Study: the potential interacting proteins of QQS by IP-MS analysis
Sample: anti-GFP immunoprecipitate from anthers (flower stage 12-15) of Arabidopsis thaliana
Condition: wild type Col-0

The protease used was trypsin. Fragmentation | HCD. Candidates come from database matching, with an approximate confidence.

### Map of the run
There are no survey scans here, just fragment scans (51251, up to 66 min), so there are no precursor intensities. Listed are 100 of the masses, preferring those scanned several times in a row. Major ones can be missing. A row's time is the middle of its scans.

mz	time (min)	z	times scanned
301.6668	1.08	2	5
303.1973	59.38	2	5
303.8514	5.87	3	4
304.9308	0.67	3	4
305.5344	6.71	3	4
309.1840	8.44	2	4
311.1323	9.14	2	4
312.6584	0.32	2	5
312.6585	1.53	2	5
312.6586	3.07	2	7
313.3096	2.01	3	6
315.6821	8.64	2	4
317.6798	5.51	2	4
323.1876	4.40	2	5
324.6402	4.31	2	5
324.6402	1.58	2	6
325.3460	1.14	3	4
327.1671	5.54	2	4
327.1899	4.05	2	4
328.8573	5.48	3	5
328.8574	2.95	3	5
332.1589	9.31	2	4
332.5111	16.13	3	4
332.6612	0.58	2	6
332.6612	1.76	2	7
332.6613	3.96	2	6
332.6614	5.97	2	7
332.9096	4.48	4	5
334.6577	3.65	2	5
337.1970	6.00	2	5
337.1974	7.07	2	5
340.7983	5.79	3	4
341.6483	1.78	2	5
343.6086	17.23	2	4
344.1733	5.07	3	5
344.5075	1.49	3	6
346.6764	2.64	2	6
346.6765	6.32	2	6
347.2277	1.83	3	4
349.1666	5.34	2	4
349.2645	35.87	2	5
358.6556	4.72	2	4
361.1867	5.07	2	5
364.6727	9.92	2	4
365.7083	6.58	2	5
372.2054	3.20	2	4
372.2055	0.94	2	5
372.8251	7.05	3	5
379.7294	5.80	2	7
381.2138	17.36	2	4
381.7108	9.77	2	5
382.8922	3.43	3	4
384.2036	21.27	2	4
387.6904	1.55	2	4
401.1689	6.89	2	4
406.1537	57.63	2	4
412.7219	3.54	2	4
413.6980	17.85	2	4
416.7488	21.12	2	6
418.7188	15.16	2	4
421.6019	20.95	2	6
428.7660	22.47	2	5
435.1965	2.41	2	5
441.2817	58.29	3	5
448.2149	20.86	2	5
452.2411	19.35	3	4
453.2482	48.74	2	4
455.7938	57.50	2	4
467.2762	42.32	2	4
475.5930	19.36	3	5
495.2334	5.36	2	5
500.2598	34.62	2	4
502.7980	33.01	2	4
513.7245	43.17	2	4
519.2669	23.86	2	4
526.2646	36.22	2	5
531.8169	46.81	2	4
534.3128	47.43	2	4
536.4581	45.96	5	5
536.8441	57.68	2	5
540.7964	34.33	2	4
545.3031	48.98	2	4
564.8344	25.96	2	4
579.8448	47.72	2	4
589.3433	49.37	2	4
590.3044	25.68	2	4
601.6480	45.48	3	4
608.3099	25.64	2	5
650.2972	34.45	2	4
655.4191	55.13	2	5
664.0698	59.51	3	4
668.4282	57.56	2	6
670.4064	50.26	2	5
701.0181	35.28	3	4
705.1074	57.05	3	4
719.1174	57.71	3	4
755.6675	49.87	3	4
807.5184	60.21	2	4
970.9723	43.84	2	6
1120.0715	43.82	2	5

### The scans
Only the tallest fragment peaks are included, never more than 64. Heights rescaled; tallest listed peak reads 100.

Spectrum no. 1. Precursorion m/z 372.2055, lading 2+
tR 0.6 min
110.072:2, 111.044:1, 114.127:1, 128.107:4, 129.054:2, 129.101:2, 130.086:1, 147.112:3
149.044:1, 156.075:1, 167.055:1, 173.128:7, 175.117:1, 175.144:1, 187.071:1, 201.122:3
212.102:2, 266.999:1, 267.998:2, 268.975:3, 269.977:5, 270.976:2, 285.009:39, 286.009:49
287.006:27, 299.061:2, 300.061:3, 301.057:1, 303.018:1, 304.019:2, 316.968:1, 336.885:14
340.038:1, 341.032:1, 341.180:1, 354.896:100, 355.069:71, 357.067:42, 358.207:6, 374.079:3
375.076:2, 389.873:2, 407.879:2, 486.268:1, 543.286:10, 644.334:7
ID: VTGGAPNK
Reliability: 90%
Next best: none in contention
From: Large ribosomal subunit protein uL29z (RPL35A, Q9SF53) (or a close relative)
What each peak is:
110.072:2 "none", 111.044:1 "none", 114.127:1 "none", 128.107:4 "none", 129.054:2 "none", 129.101:2 "y_1-H2O", 130.086:1 "y_1-NH3", 147.112:3 "y_1"
149.044:1 "none", 156.075:1 "none", 167.055:1 "none", 173.128:7 "a_2", 175.117:1 "none", 175.144:1 "none", 187.071:1 "none", 201.122:3 "b_2"
212.102:2 "none", 266.999:1 "none", 267.998:2 "none", 268.975:3 "none", 269.977:5 "none", 270.976:2 "none", 285.009:39 "none", 286.009:49 "none"
287.006:27 "none", 299.061:2 "none", 300.061:3 "none", 301.057:1 "none", 303.018:1 "none", 304.019:2 "none", 316.968:1 "none", 336.885:14 "none"
340.038:1 "none", 341.032:1 "none", 341.180:1 "y_3-NH3", 354.896:100 "none", 355.069:71 "none", 357.067:42 "none", 358.207:6 "y_3", 374.079:3 "none"
375.076:2 "none", 389.873:2 "none", 407.879:2 "none", 486.268:1 "y_5", 543.286:10 "y_6", 644.334:7 "y_7"

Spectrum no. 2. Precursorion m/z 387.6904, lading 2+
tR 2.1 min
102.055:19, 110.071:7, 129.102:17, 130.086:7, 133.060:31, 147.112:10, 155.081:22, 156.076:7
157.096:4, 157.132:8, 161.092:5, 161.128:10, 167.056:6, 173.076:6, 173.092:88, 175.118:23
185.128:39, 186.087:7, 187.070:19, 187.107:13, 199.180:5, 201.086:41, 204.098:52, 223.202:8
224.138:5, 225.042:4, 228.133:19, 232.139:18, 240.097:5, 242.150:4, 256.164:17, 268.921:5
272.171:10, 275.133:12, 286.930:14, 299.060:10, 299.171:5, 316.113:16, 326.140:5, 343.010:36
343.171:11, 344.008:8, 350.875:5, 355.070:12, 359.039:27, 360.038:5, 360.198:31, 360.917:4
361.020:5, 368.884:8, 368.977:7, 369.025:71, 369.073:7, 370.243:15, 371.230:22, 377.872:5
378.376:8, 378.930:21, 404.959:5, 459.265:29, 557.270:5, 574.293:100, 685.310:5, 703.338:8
ID: AEDVQGR
Reliability: 99%
Next best: none in contention
From: Small ribosomal subunit protein eS1y (RPS3AB, Q42262) (or a close relative)
What each peak is:
102.055:19 "immonium E", 110.071:7 "none", 129.102:17 "none", 130.086:7 "none", 133.060:31 "none", 147.112:10 "none", 155.081:22 "none", 156.076:7 "none"
157.096:4 "none", 157.132:8 "none", 161.092:5 "none", 161.128:10 "none", 167.056:6 "none", 173.076:6 "none", 173.092:88 "a_2", 175.118:23 "y_1"
185.128:39 "none", 186.087:7 "none", 187.070:19 "none", 187.107:13 "none", 199.180:5 "none", 201.086:41 "b_2", 204.098:52 "none", 223.202:8 "none"
224.138:5 "none", 225.042:4 "none", 228.133:19 "none", 232.139:18 "y_2", 240.097:5 "none", 242.150:4 "none", 256.164:17 "none", 268.921:5 "none"
272.171:10 "none", 275.133:12 "none", 286.930:14 "none", 299.060:10 "none", 299.171:5 "none", 316.113:16 "b_3", 326.140:5 "none", 343.010:36 "none"
343.171:11 "y_3-NH3", 344.008:8 "none", 350.875:5 "none", 355.070:12 "none", 359.039:27 "none", 360.038:5 "none", 360.198:31 "y_3", 360.917:4 "none"
361.020:5 "none", 368.884:8 "none", 368.977:7 "none", 369.025:71 "none", 369.073:7 "none", 370.243:15 "none", 371.230:22 "none", 377.872:5 "none"
378.376:8 "none", 378.930:21 "none", 404.959:5 "none", 459.265:29 "y_4", 557.270:5 "y_5-NH3", 574.293:100 "y_5", 685.310:5 "none", 703.338:8 "y_6"

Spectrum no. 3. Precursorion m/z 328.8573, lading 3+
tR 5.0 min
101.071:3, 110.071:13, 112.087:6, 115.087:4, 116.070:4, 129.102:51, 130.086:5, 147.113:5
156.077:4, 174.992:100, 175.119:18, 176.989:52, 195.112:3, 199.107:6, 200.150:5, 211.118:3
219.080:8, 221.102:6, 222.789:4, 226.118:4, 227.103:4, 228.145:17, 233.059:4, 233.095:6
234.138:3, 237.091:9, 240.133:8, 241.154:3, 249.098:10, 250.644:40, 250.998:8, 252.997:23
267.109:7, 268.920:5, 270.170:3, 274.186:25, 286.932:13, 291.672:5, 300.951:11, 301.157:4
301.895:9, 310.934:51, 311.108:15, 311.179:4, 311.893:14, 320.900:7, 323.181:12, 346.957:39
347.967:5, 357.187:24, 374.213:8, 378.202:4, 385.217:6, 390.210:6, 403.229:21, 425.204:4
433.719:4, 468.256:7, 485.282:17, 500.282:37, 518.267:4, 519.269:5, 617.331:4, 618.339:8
ID: RAEKPEVR
Reliability: 99%
Next best: none in contention
From: Large ribosomal subunit protein eL24y (RPL24B, P38666) (or a close relative)
What each peak is:
101.071:3 "none", 110.071:13 "none", 112.087:6 "immonium R-NH3", 115.087:4 "none", 116.070:4 "none", 129.102:51 "none", 130.086:5 "none", 147.113:5 "none"
156.077:4 "none", 174.992:100 "none", 175.119:18 "y_1", 176.989:52 "none", 195.112:3 "none", 199.107:6 "none", 200.150:5 "a_2", 211.118:3 "b_2-NH3"
219.080:8 "none", 221.102:6 "none", 222.789:4 "none", 226.118:4 "none", 227.103:4 "none", 228.145:17 "b_2", 233.059:4 "none", 233.095:6 "none"
234.138:3 "b_4-H2O(2+)", 237.091:9 "none", 240.133:8 "none", 241.154:3 "none", 249.098:10 "none", 250.644:40 "y_4(2+)", 250.998:8 "none", 252.997:23 "none"
267.109:7 "none", 268.920:5 "none", 270.170:3 "none", 274.186:25 "y_2", 286.932:13 "none", 291.672:5 "b_5(2+)", 300.951:11 "none", 301.157:4 "none"
301.895:9 "none", 310.934:51 "none", 311.108:15 "none", 311.179:4 "none", 311.893:14 "none", 320.900:7 "none", 323.181:12 "prec-NH3(3+)", 346.957:39 "none"
347.967:5 "none", 357.187:24 "b_3", 374.213:8 "none", 378.202:4 "none", 385.217:6 "y_3-H2O", 390.210:6 "none", 403.229:21 "y_3", 425.204:4 "none"
433.719:4 "none", 468.256:7 "b_4-NH3", 485.282:17 "b_4", 500.282:37 "y_4", 518.267:4 "none", 519.269:5 "none", 617.331:4 "none", 618.339:8 "none"

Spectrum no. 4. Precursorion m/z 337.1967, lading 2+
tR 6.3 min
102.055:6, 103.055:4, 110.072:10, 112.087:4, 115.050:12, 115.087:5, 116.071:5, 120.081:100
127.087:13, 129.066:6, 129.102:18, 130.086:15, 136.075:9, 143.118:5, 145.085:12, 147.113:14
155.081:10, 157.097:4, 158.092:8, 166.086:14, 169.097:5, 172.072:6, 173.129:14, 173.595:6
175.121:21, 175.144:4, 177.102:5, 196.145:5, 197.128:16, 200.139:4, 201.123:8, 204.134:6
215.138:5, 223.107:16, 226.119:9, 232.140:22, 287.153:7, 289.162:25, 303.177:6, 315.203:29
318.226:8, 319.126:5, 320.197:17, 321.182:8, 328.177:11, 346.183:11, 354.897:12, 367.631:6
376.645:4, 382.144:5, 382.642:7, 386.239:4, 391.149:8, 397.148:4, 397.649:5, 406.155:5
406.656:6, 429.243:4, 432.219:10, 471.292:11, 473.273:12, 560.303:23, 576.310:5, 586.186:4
ID: LSSAPAK
Reliability: 99%
Next best: none in contention
From: Small ribosomal subunit protein eS6y (RPS6B, P51430)
What each peak is:
102.055:6 "none", 103.055:4 "none", 110.072:10 "none", 112.087:4 "none", 115.050:12 "none", 115.087:5 "none", 116.071:5 "none", 120.081:100 "none"
127.087:13 "none", 129.066:6 "none", 129.102:18 "y_1-H2O", 130.086:15 "y_1-NH3", 136.075:9 "none", 143.118:5 "none", 145.085:12 "none", 147.113:14 "y_1"
155.081:10 "none", 157.097:4 "none", 158.092:8 "none", 166.086:14 "none", 169.097:5 "none", 172.072:6 "none", 173.129:14 "a_2", 173.595:6 "none"
175.121:21 "none", 175.144:4 "none", 177.102:5 "none", 196.145:5 "none", 197.128:16 "none", 200.139:4 "y_2-H2O", 201.123:8 "b_2", 204.134:6 "none"
215.138:5 "none", 223.107:16 "none", 226.119:9 "none", 232.140:22 "none", 287.153:7 "none", 289.162:25 "none", 303.177:6 "none", 315.203:29 "y_3"
318.226:8 "none", 319.126:5 "none", 320.197:17 "none", 321.182:8 "none", 328.177:11 "none", 346.183:11 "none", 354.897:12 "none", 367.631:6 "none"
376.645:4 "none", 382.144:5 "none", 382.642:7 "none", 386.239:4 "y_4", 391.149:8 "none", 397.148:4 "none", 397.649:5 "none", 406.155:5 "none"
406.656:6 "none", 429.243:4 "none", 432.219:10 "none", 471.292:11 "none", 473.273:12 "y_5", 560.303:23 "y_6", 576.310:5 "none", 586.186:4 "none"

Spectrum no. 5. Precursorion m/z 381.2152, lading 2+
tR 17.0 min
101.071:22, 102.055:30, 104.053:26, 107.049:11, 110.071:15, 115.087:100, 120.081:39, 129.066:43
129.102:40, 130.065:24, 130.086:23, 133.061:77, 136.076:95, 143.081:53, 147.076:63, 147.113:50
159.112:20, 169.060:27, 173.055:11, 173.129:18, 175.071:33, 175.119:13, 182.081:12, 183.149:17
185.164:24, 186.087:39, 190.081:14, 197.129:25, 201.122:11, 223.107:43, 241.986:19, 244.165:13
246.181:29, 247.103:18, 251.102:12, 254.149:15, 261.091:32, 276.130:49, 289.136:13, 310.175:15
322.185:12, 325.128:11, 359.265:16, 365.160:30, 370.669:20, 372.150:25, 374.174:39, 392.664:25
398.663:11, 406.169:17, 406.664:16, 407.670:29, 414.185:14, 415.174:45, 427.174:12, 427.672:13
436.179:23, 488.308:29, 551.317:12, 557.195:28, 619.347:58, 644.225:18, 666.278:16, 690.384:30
ID: AAMELVK
Reliability: 99%
Next best: none in contention
From: Large ribosomal subunit protein eL13x (RPL13D, Q9FF90) (or a close relative)
What each peak is:
101.071:22 "none", 102.055:30 "immonium E", 104.053:26 "immonium M", 107.049:11 "none", 110.071:15 "none", 115.087:100 "a_2", 120.081:39 "none", 129.066:43 "none"
129.102:40 "y_1-H2O", 130.065:24 "none", 130.086:23 "y_1-NH3", 133.061:77 "none", 136.076:95 "none", 143.081:53 "b_2", 147.076:63 "none", 147.113:50 "y_1"
159.112:20 "none", 169.060:27 "none", 173.055:11 "none", 173.129:18 "none", 175.071:33 "none", 175.119:13 "none", 182.081:12 "none", 183.149:17 "none"
185.164:24 "none", 186.087:39 "none", 190.081:14 "none", 197.129:25 "none", 201.122:11 "none", 223.107:43 "none", 241.986:19 "none", 244.165:13 "none"
246.181:29 "y_2", 247.103:18 "none", 251.102:12 "none", 254.149:15 "none", 261.091:32 "none", 276.130:49 "none", 289.136:13 "none", 310.175:15 "y_5(2+)"
322.185:12 "none", 325.128:11 "none", 359.265:16 "y_3", 365.160:30 "none", 370.669:20 "none", 372.150:25 "none", 374.174:39 "internal-MEL", 392.664:25 "none"
398.663:11 "none", 406.169:17 "none", 406.664:16 "none", 407.670:29 "none", 414.185:14 "none", 415.174:45 "none", 427.174:12 "none", 427.672:13 "none"
436.179:23 "none", 488.308:29 "y_4", 551.317:12 "none", 557.195:28 "none", 619.347:58 "y_5", 644.225:18 "none", 666.278:16 "none", 690.384:30 "y_6"

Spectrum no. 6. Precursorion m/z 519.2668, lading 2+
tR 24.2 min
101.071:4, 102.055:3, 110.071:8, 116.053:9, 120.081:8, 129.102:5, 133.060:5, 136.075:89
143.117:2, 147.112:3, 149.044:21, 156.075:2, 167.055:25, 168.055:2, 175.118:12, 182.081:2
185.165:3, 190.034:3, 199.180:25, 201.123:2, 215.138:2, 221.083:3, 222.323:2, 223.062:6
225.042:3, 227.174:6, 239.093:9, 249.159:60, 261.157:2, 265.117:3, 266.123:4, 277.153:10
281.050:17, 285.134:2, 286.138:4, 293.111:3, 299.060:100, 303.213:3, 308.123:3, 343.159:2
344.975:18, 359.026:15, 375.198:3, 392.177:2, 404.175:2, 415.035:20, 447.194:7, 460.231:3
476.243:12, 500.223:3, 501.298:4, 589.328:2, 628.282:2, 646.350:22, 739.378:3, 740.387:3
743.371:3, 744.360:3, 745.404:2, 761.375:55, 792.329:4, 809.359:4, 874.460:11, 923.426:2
ID: YLDGLTAER
Reliability: 99%
Next best: none in contention
From: Keratin, type II cytoskeletal 2 epidermal (KRT2, P35908, Homo sapiens) (or a close relative), a common contaminant
What each peak is:
101.071:4 "none", 102.055:3 "immonium E", 110.071:8 "none", 116.053:9 "none", 120.081:8 "none", 129.102:5 "none", 133.060:5 "none", 136.075:89 "immonium Y"
143.117:2 "none", 147.112:3 "none", 149.044:21 "none", 156.075:2 "none", 167.055:25 "none", 168.055:2 "none", 175.118:12 "y_1", 182.081:2 "none"
185.165:3 "none", 190.034:3 "none", 199.180:25 "none", 201.123:2 "none", 215.138:2 "internal-LT", 221.083:3 "none", 222.323:2 "none", 223.062:6 "none"
225.042:3 "none", 227.174:6 "none", 239.093:9 "none", 249.159:60 "a_2", 261.157:2 "none", 265.117:3 "none", 266.123:4 "none", 277.153:10 "b_2"
281.050:17 "none", 285.134:2 "none", 286.138:4 "internal-LDG", 293.111:3 "none", 299.060:100 "none", 303.213:3 "none", 308.123:3 "none", 343.159:2 "none"
344.975:18 "none", 359.026:15 "none", 375.198:3 "y_3", 392.177:2 "b_3", 404.175:2 "none", 415.035:20 "none", 447.194:7 "none", 460.231:3 "none"
476.243:12 "y_4", 500.223:3 "none", 501.298:4 "none", 589.328:2 "y_5", 628.282:2 "none", 646.350:22 "y_6", 739.378:3 "none", 740.387:3 "none"
743.371:3 "y_7-H2O", 744.360:3 "none", 745.404:2 "none", 761.375:55 "y_7", 792.329:4 "none", 809.359:4 "none", 874.460:11 "y_8", 923.426:2 "none"

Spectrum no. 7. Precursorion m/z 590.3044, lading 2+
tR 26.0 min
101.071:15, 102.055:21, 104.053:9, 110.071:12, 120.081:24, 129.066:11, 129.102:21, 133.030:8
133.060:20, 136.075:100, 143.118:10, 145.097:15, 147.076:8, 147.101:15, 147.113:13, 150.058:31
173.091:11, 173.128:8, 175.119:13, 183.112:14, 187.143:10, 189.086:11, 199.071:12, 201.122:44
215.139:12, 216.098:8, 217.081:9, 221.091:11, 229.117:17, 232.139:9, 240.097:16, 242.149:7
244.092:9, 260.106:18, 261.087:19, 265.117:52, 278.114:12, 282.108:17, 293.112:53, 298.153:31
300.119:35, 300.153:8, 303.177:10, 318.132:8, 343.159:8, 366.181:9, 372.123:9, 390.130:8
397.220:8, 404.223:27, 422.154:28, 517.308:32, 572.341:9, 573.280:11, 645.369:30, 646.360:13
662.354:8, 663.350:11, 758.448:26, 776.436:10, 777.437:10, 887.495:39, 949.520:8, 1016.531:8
ID: YEELQITAGR
Reliability: 99%
Next best: none in contention
From: Keratin, type II cytoskeletal 1 (KRT1, P04264, Homo sapiens) (or a close relative), a common contaminant
What each peak is:
101.071:15 "immonium Q", 102.055:21 "immonium E", 104.053:9 "none", 110.071:12 "none", 120.081:24 "none", 129.066:11 "none", 129.102:21 "none", 133.030:8 "none"
133.060:20 "none", 136.075:100 "immonium Y", 143.118:10 "none", 145.097:15 "none", 147.076:8 "none", 147.101:15 "none", 147.113:13 "none", 150.058:31 "none"
173.091:11 "none", 173.128:8 "none", 175.119:13 "y_1", 183.112:14 "none", 187.143:10 "none", 189.086:11 "none", 199.071:12 "none", 201.122:44 "none"
215.139:12 "none", 216.098:8 "none", 217.081:9 "none", 221.091:11 "none", 229.117:17 "none", 232.139:9 "y_2", 240.097:16 "none", 242.149:7 "none"
244.092:9 "none", 260.106:18 "none", 261.087:19 "none", 265.117:52 "a_2", 278.114:12 "none", 282.108:17 "none", 293.112:53 "b_2", 298.153:31 "none"
300.119:35 "none", 300.153:8 "none", 303.177:10 "y_3", 318.132:8 "none", 343.159:8 "none", 366.181:9 "none", 372.123:9 "none", 390.130:8 "none"
397.220:8 "none", 404.223:27 "y_4", 422.154:28 "b_3", 517.308:32 "y_5", 572.341:9 "none", 573.280:11 "none", 645.369:30 "y_6", 646.360:13 "none"
662.354:8 "none", 663.350:11 "none", 758.448:26 "y_7", 776.436:10 "none", 777.437:10 "none", 887.495:39 "y_8", 949.520:8 "none", 1016.531:8 "y_9"

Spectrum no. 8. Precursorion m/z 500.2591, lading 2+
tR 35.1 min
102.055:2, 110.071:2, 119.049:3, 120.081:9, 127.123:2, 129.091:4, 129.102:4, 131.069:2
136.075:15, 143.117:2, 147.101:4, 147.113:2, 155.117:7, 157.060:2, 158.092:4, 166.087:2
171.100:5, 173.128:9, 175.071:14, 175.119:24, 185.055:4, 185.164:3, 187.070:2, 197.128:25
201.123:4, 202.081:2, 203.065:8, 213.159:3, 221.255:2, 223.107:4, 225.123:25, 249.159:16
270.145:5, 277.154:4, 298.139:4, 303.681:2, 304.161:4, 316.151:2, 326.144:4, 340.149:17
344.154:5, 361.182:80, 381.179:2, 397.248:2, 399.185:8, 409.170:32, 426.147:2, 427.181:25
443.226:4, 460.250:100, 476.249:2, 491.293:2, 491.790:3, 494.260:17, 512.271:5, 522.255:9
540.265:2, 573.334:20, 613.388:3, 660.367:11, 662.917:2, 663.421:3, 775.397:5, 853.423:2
ID: (-17.03)-QLDSIVGER
Reliability: 99%
Next best: none in contention
From: Keratin, type II cytoskeletal 6A (KRT6A, P02538, Homo sapiens) (or a close relative), a common contaminant
What each peak is:
102.055:2 "immonium E", 110.071:2 "none", 119.049:3 "none", 120.081:9 "none", 127.123:2 "none", 129.091:4 "none", 129.102:4 "none", 131.069:2 "none"
136.075:15 "none", 143.117:2 "none", 147.101:4 "none", 147.113:2 "none", 155.117:7 "none", 157.060:2 "none", 158.092:4 "y_1-NH3", 166.087:2 "none"
171.100:5 "none", 173.128:9 "internal-SI-CO", 175.071:14 "internal-DS-CO", 175.119:24 "y_1", 185.055:4 "internal-DS-H2O", 185.164:3 "internal-IV-CO", 187.070:2 "internal-GE", 197.128:25 "a_2"
201.123:4 "internal-SI", 202.081:2 "none", 203.065:8 "internal-DS", 213.159:3 "internal-IV", 221.255:2 "none", 223.107:4 "none", 225.123:25 "b_2", 249.159:16 "none"
270.145:5 "none", 277.154:4 "none", 298.139:4 "internal-LDS-H2O", 303.681:2 "none", 304.161:4 "y_2", 316.151:2 "internal-LDS", 326.144:4 "none", 340.149:17 "b_3"
344.154:5 "y_3-NH3", 361.182:80 "y_3", 381.179:2 "none", 397.248:2 "none", 399.185:8 "a_4", 409.170:32 "b_4-H2O", 426.147:2 "none", 427.181:25 "b_4"
443.226:4 "y_4-NH3", 460.250:100 "y_4", 476.249:2 "none", 491.293:2 "none", 491.790:3 "none", 494.260:17 "none", 512.271:5 "a_5", 522.255:9 "b_5-H2O"
540.265:2 "b_5", 573.334:20 "y_5", 613.388:3 "none", 660.367:11 "y_6", 662.917:2 "none", 663.421:3 "none", 775.397:5 "y_7", 853.423:2 "none"

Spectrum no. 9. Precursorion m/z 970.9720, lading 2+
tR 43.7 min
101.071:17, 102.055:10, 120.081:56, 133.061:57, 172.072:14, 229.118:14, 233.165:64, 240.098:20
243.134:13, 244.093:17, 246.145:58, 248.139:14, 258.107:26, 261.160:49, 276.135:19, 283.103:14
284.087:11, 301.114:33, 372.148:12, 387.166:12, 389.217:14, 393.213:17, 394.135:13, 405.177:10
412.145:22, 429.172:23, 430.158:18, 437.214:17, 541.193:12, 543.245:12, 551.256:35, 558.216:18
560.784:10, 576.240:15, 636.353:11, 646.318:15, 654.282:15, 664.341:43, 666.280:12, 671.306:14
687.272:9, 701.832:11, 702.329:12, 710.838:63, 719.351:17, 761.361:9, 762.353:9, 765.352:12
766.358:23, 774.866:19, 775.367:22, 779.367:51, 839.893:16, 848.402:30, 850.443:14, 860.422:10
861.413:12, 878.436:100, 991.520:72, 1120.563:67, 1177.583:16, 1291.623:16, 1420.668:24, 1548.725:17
ID: LGEHNIDVLEGNEQFIN
Reliability: 99%
Next best: none in contention
From: Trypsin (P00761, Sus scrofa), a common contaminant
What each peak is:
101.071:17 "immonium Q", 102.055:10 "immonium E", 120.081:56 "immonium F", 133.061:57 "y_1", 172.072:14 "internal-GN", 229.118:14 "y_2-NH3", 233.165:64 "internal-FI-CO", 240.098:20 "internal-EQ-H2O"
243.134:13 "internal-LE", 244.093:17 "internal-NE", 246.145:58 "y_2", 248.139:14 "internal-QF-CO", 258.107:26 "internal-EQ", 261.160:49 "internal-FI", 276.135:19 "internal-QF", 283.103:14 "internal-EGN-H2O"
284.087:11 "none", 301.114:33 "internal-EGN", 372.148:12 "internal-NEQ", 387.166:12 "internal-EQF-H2O", 389.217:14 "internal-QFI", 393.213:17 "y_3", 394.135:13 "none", 405.177:10 "internal-EQF"
412.145:22 "none", 429.172:23 "internal-GNEQ", 430.158:18 "internal-EGNE", 437.214:17 "b_4", 541.193:12 "none", 543.245:12 "none", 551.256:35 "b_5", 558.216:18 "none"
560.784:10 "b_10(2+)", 576.240:15 "none", 636.353:11 "none", 646.318:15 "b_12(2+)", 654.282:15 "none", 664.341:43 "b_6", 666.280:12 "none", 671.306:14 "none"
687.272:9 "none", 701.832:11 "b_13-H2O(2+)", 702.329:12 "b_13-NH3(2+)", 710.838:63 "b_13(2+)", 719.351:17 "none", 761.361:9 "b_7-H2O", 762.353:9 "none", 765.352:12 "none"
766.358:23 "b_14-NH3(2+)", 774.866:19 "b_14(2+)", 775.367:22 "b_14(2+)+i", 779.367:51 "b_7", 839.893:16 "b_15-NH3(2+)", 848.402:30 "b_15(2+)", 850.443:14 "a_8", 860.422:10 "b_8-H2O"
861.413:12 "b_8-NH3", 878.436:100 "b_8", 991.520:72 "b_9", 1120.563:67 "b_10", 1177.583:16 "b_11", 1291.623:16 "b_12", 1420.668:24 "b_13", 1548.725:17 "b_14"

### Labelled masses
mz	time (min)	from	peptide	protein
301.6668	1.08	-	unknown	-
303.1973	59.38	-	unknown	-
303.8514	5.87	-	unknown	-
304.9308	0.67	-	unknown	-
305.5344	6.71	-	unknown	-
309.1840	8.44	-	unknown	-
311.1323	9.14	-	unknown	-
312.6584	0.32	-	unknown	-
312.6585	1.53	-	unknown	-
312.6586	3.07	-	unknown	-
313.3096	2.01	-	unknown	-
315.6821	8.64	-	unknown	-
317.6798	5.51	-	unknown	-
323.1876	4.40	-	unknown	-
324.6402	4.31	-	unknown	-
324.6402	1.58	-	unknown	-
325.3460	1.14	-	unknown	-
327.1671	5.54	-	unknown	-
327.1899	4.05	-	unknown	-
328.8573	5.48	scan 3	RAEKPEVR	RPL24B (or a close relative)
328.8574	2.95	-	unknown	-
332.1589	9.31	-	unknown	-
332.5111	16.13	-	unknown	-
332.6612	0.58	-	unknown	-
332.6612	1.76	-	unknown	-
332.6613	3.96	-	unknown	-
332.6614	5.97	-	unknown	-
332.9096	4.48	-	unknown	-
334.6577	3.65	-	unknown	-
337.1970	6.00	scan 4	LSSAPAK	RPS6B
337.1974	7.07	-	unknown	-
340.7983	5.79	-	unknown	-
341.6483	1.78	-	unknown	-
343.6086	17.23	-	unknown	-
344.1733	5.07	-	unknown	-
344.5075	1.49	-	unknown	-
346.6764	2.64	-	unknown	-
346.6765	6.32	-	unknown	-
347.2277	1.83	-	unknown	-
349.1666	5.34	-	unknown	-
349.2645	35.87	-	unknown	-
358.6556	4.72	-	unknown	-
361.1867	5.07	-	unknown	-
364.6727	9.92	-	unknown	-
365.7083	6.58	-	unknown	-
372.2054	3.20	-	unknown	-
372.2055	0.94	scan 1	VTGGAPNK	RPL35A (or a close relative)
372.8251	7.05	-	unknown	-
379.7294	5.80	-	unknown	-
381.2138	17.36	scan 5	AAMELVK	RPL13D (or a close relative)
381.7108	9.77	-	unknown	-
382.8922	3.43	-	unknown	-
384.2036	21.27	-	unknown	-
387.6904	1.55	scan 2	AEDVQGR	RPS3AB (or a close relative)
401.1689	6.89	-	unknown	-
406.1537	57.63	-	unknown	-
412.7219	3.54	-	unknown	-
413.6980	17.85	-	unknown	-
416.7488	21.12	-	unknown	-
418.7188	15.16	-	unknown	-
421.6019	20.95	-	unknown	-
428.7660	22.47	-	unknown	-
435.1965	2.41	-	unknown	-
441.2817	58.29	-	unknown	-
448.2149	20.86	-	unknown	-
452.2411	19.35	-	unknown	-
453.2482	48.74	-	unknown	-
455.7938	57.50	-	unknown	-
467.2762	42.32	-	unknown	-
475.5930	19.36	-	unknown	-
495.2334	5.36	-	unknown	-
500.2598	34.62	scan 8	(-17.03)-QLDSIVGER	KRT6A of Homo sapiens (or a close relative), a contaminant
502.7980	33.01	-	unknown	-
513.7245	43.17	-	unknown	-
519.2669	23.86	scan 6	YLDGLTAER	KRT2 of Homo sapiens (or a close relative), a contaminant
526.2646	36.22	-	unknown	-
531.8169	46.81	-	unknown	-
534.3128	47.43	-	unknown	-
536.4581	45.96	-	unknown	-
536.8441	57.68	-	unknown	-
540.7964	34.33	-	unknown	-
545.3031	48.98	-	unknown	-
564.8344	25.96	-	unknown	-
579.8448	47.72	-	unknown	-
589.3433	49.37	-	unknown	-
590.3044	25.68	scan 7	YEELQITAGR	KRT1 of Homo sapiens (or a close relative), a contaminant
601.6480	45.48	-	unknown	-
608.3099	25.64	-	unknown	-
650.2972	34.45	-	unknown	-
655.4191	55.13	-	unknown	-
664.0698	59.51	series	probably a PEG-type polymer or detergent, in a series 44.026 Da apart in neutral mass	-
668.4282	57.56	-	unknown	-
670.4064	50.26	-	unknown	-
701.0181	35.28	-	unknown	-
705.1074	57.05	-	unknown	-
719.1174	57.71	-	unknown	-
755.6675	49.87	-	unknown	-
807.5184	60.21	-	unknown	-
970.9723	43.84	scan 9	LGEHNIDVLEGNEQFIN	Trypsin (P00761) of Sus scrofa, a contaminant
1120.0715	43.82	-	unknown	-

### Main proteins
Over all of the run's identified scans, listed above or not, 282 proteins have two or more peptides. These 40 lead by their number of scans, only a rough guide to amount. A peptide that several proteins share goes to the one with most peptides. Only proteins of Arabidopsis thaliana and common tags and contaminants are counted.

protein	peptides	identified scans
Keratin, type II cytoskeletal 1 (KRT1, P04264, Homo sapiens), a common contaminant	143	244
Keratin, type I cytoskeletal 10 (KRT10, P13645, Homo sapiens), a common contaminant	107	217
Trypsin (P00761, Sus scrofa), a common contaminant	46	191
Keratin, type II cytoskeletal 2 epidermal (KRT2, P35908, Homo sapiens), a common contaminant	88	161
Keratin, type I cytoskeletal 9 (KRT9, P35527, Homo sapiens), a common contaminant	83	157
Beta-D-glucopyranosyl abscisate beta-glucosidase (BGLU18, Q9SE50)	45	72
Keratin, type I cytoskeletal 14 (KRT14, P02533, Homo sapiens), a common contaminant	38	65
Albumin (ALB, P02768, Homo sapiens), a common contaminant	37	65
Large ribosomal subunit protein uL3z (ARP1, P17094)	25	51
Filaggrin-2 (FLG2, Q5D862, Homo sapiens), a common contaminant	34	41
Hornerin (HRNR, Q86YZ3, Homo sapiens), a common contaminant	30	41
Keratin, type II cytoskeletal 6A (KRT6A, P02538, Homo sapiens), a common contaminant	28	40
Keratin, type I cytoskeletal 16 (KRT16, P08779, Homo sapiens), a common contaminant	21	37
Keratin, type II cytoskeletal 5 (KRT5, P13647, Homo sapiens), a common contaminant	23	35
Desmoglein-1 (DSG1, Q02413, Homo sapiens), a common contaminant	21	29
Large ribosomal subunit protein eL6x (RPL6C, Q9C9C5)	19	29
Large ribosomal subunit protein eL8y (RPL7AB, Q9LZH9)	15	29
Small ribosomal subunit protein eS1y (RPS3AB, Q42262)	12	29
Vegetative storage protein 1 (VSP1, O49195)	17	27
Large ribosomal subunit protein uL4y (RPL4D, P49691)	18	26
Tubulin beta-3 chain (TUBB3, Q9ASR0)	19	24
Coatomer subunit alpha-1 (At1g62020, Q94A40)	20	22
Elongation factor 1-alpha 1 (A1, P0DH99)	15	22
Large ribosomal subunit protein uL18z (RPL5A, Q8LBI1)	16	21
Small ribosomal subunit protein eS4z (RPS4A, Q93VH9) (or a close relative)	14	21
Glyceraldehyde-3-phosphate dehydrogenase GAPC1, cytosolic (GAPC1, P25858) (or a close relative)	14	21
Large ribosomal subunit protein uL6z/uL6y (RPL9B, P49209)	12	21
Small ribosomal subunit protein eS6y (RPS6B, P51430)	12	20
Myrosinase-binding protein 2 (F-ATMBP, Q9SAV1)	18	19
Ribulose bisphosphate carboxylase large chain (rbcL, O03042)	16	19
Small ribosomal subunit protein eS8z (RPS8A, Q93VG5)	16	19
5-methyltetrahydropteroyltriglutamate--homocysteine methyltransferase 1 (MS1, O50008)	15	19
Keratin, type I cytoskeletal 17 (KRT17, Q04695, Homo sapiens), a common contaminant	13	19
Small ribosomal subunit protein uS13z/uS13y/uS13x (RPS18A, P34788)	11	19
Jacalin-related lectin 35 (JAL35, O04309)	16	18
Glyceraldehyde-3-phosphate dehydrogenase GAPA1, chloroplastic (GAPA1, P25856)	13	18
Large ribosomal subunit protein eL13z (RPL13B, P41127)	11	18
Large ribosomal subunit protein uL24z (RPL26A, P51414)	10	18
Large ribosomal subunit protein uL29z (RPL35A, Q9SF53)	7	18
Small ribosomal subunit protein uS11z (RPS14A, Q9SIH0) (or a close relative)	13	17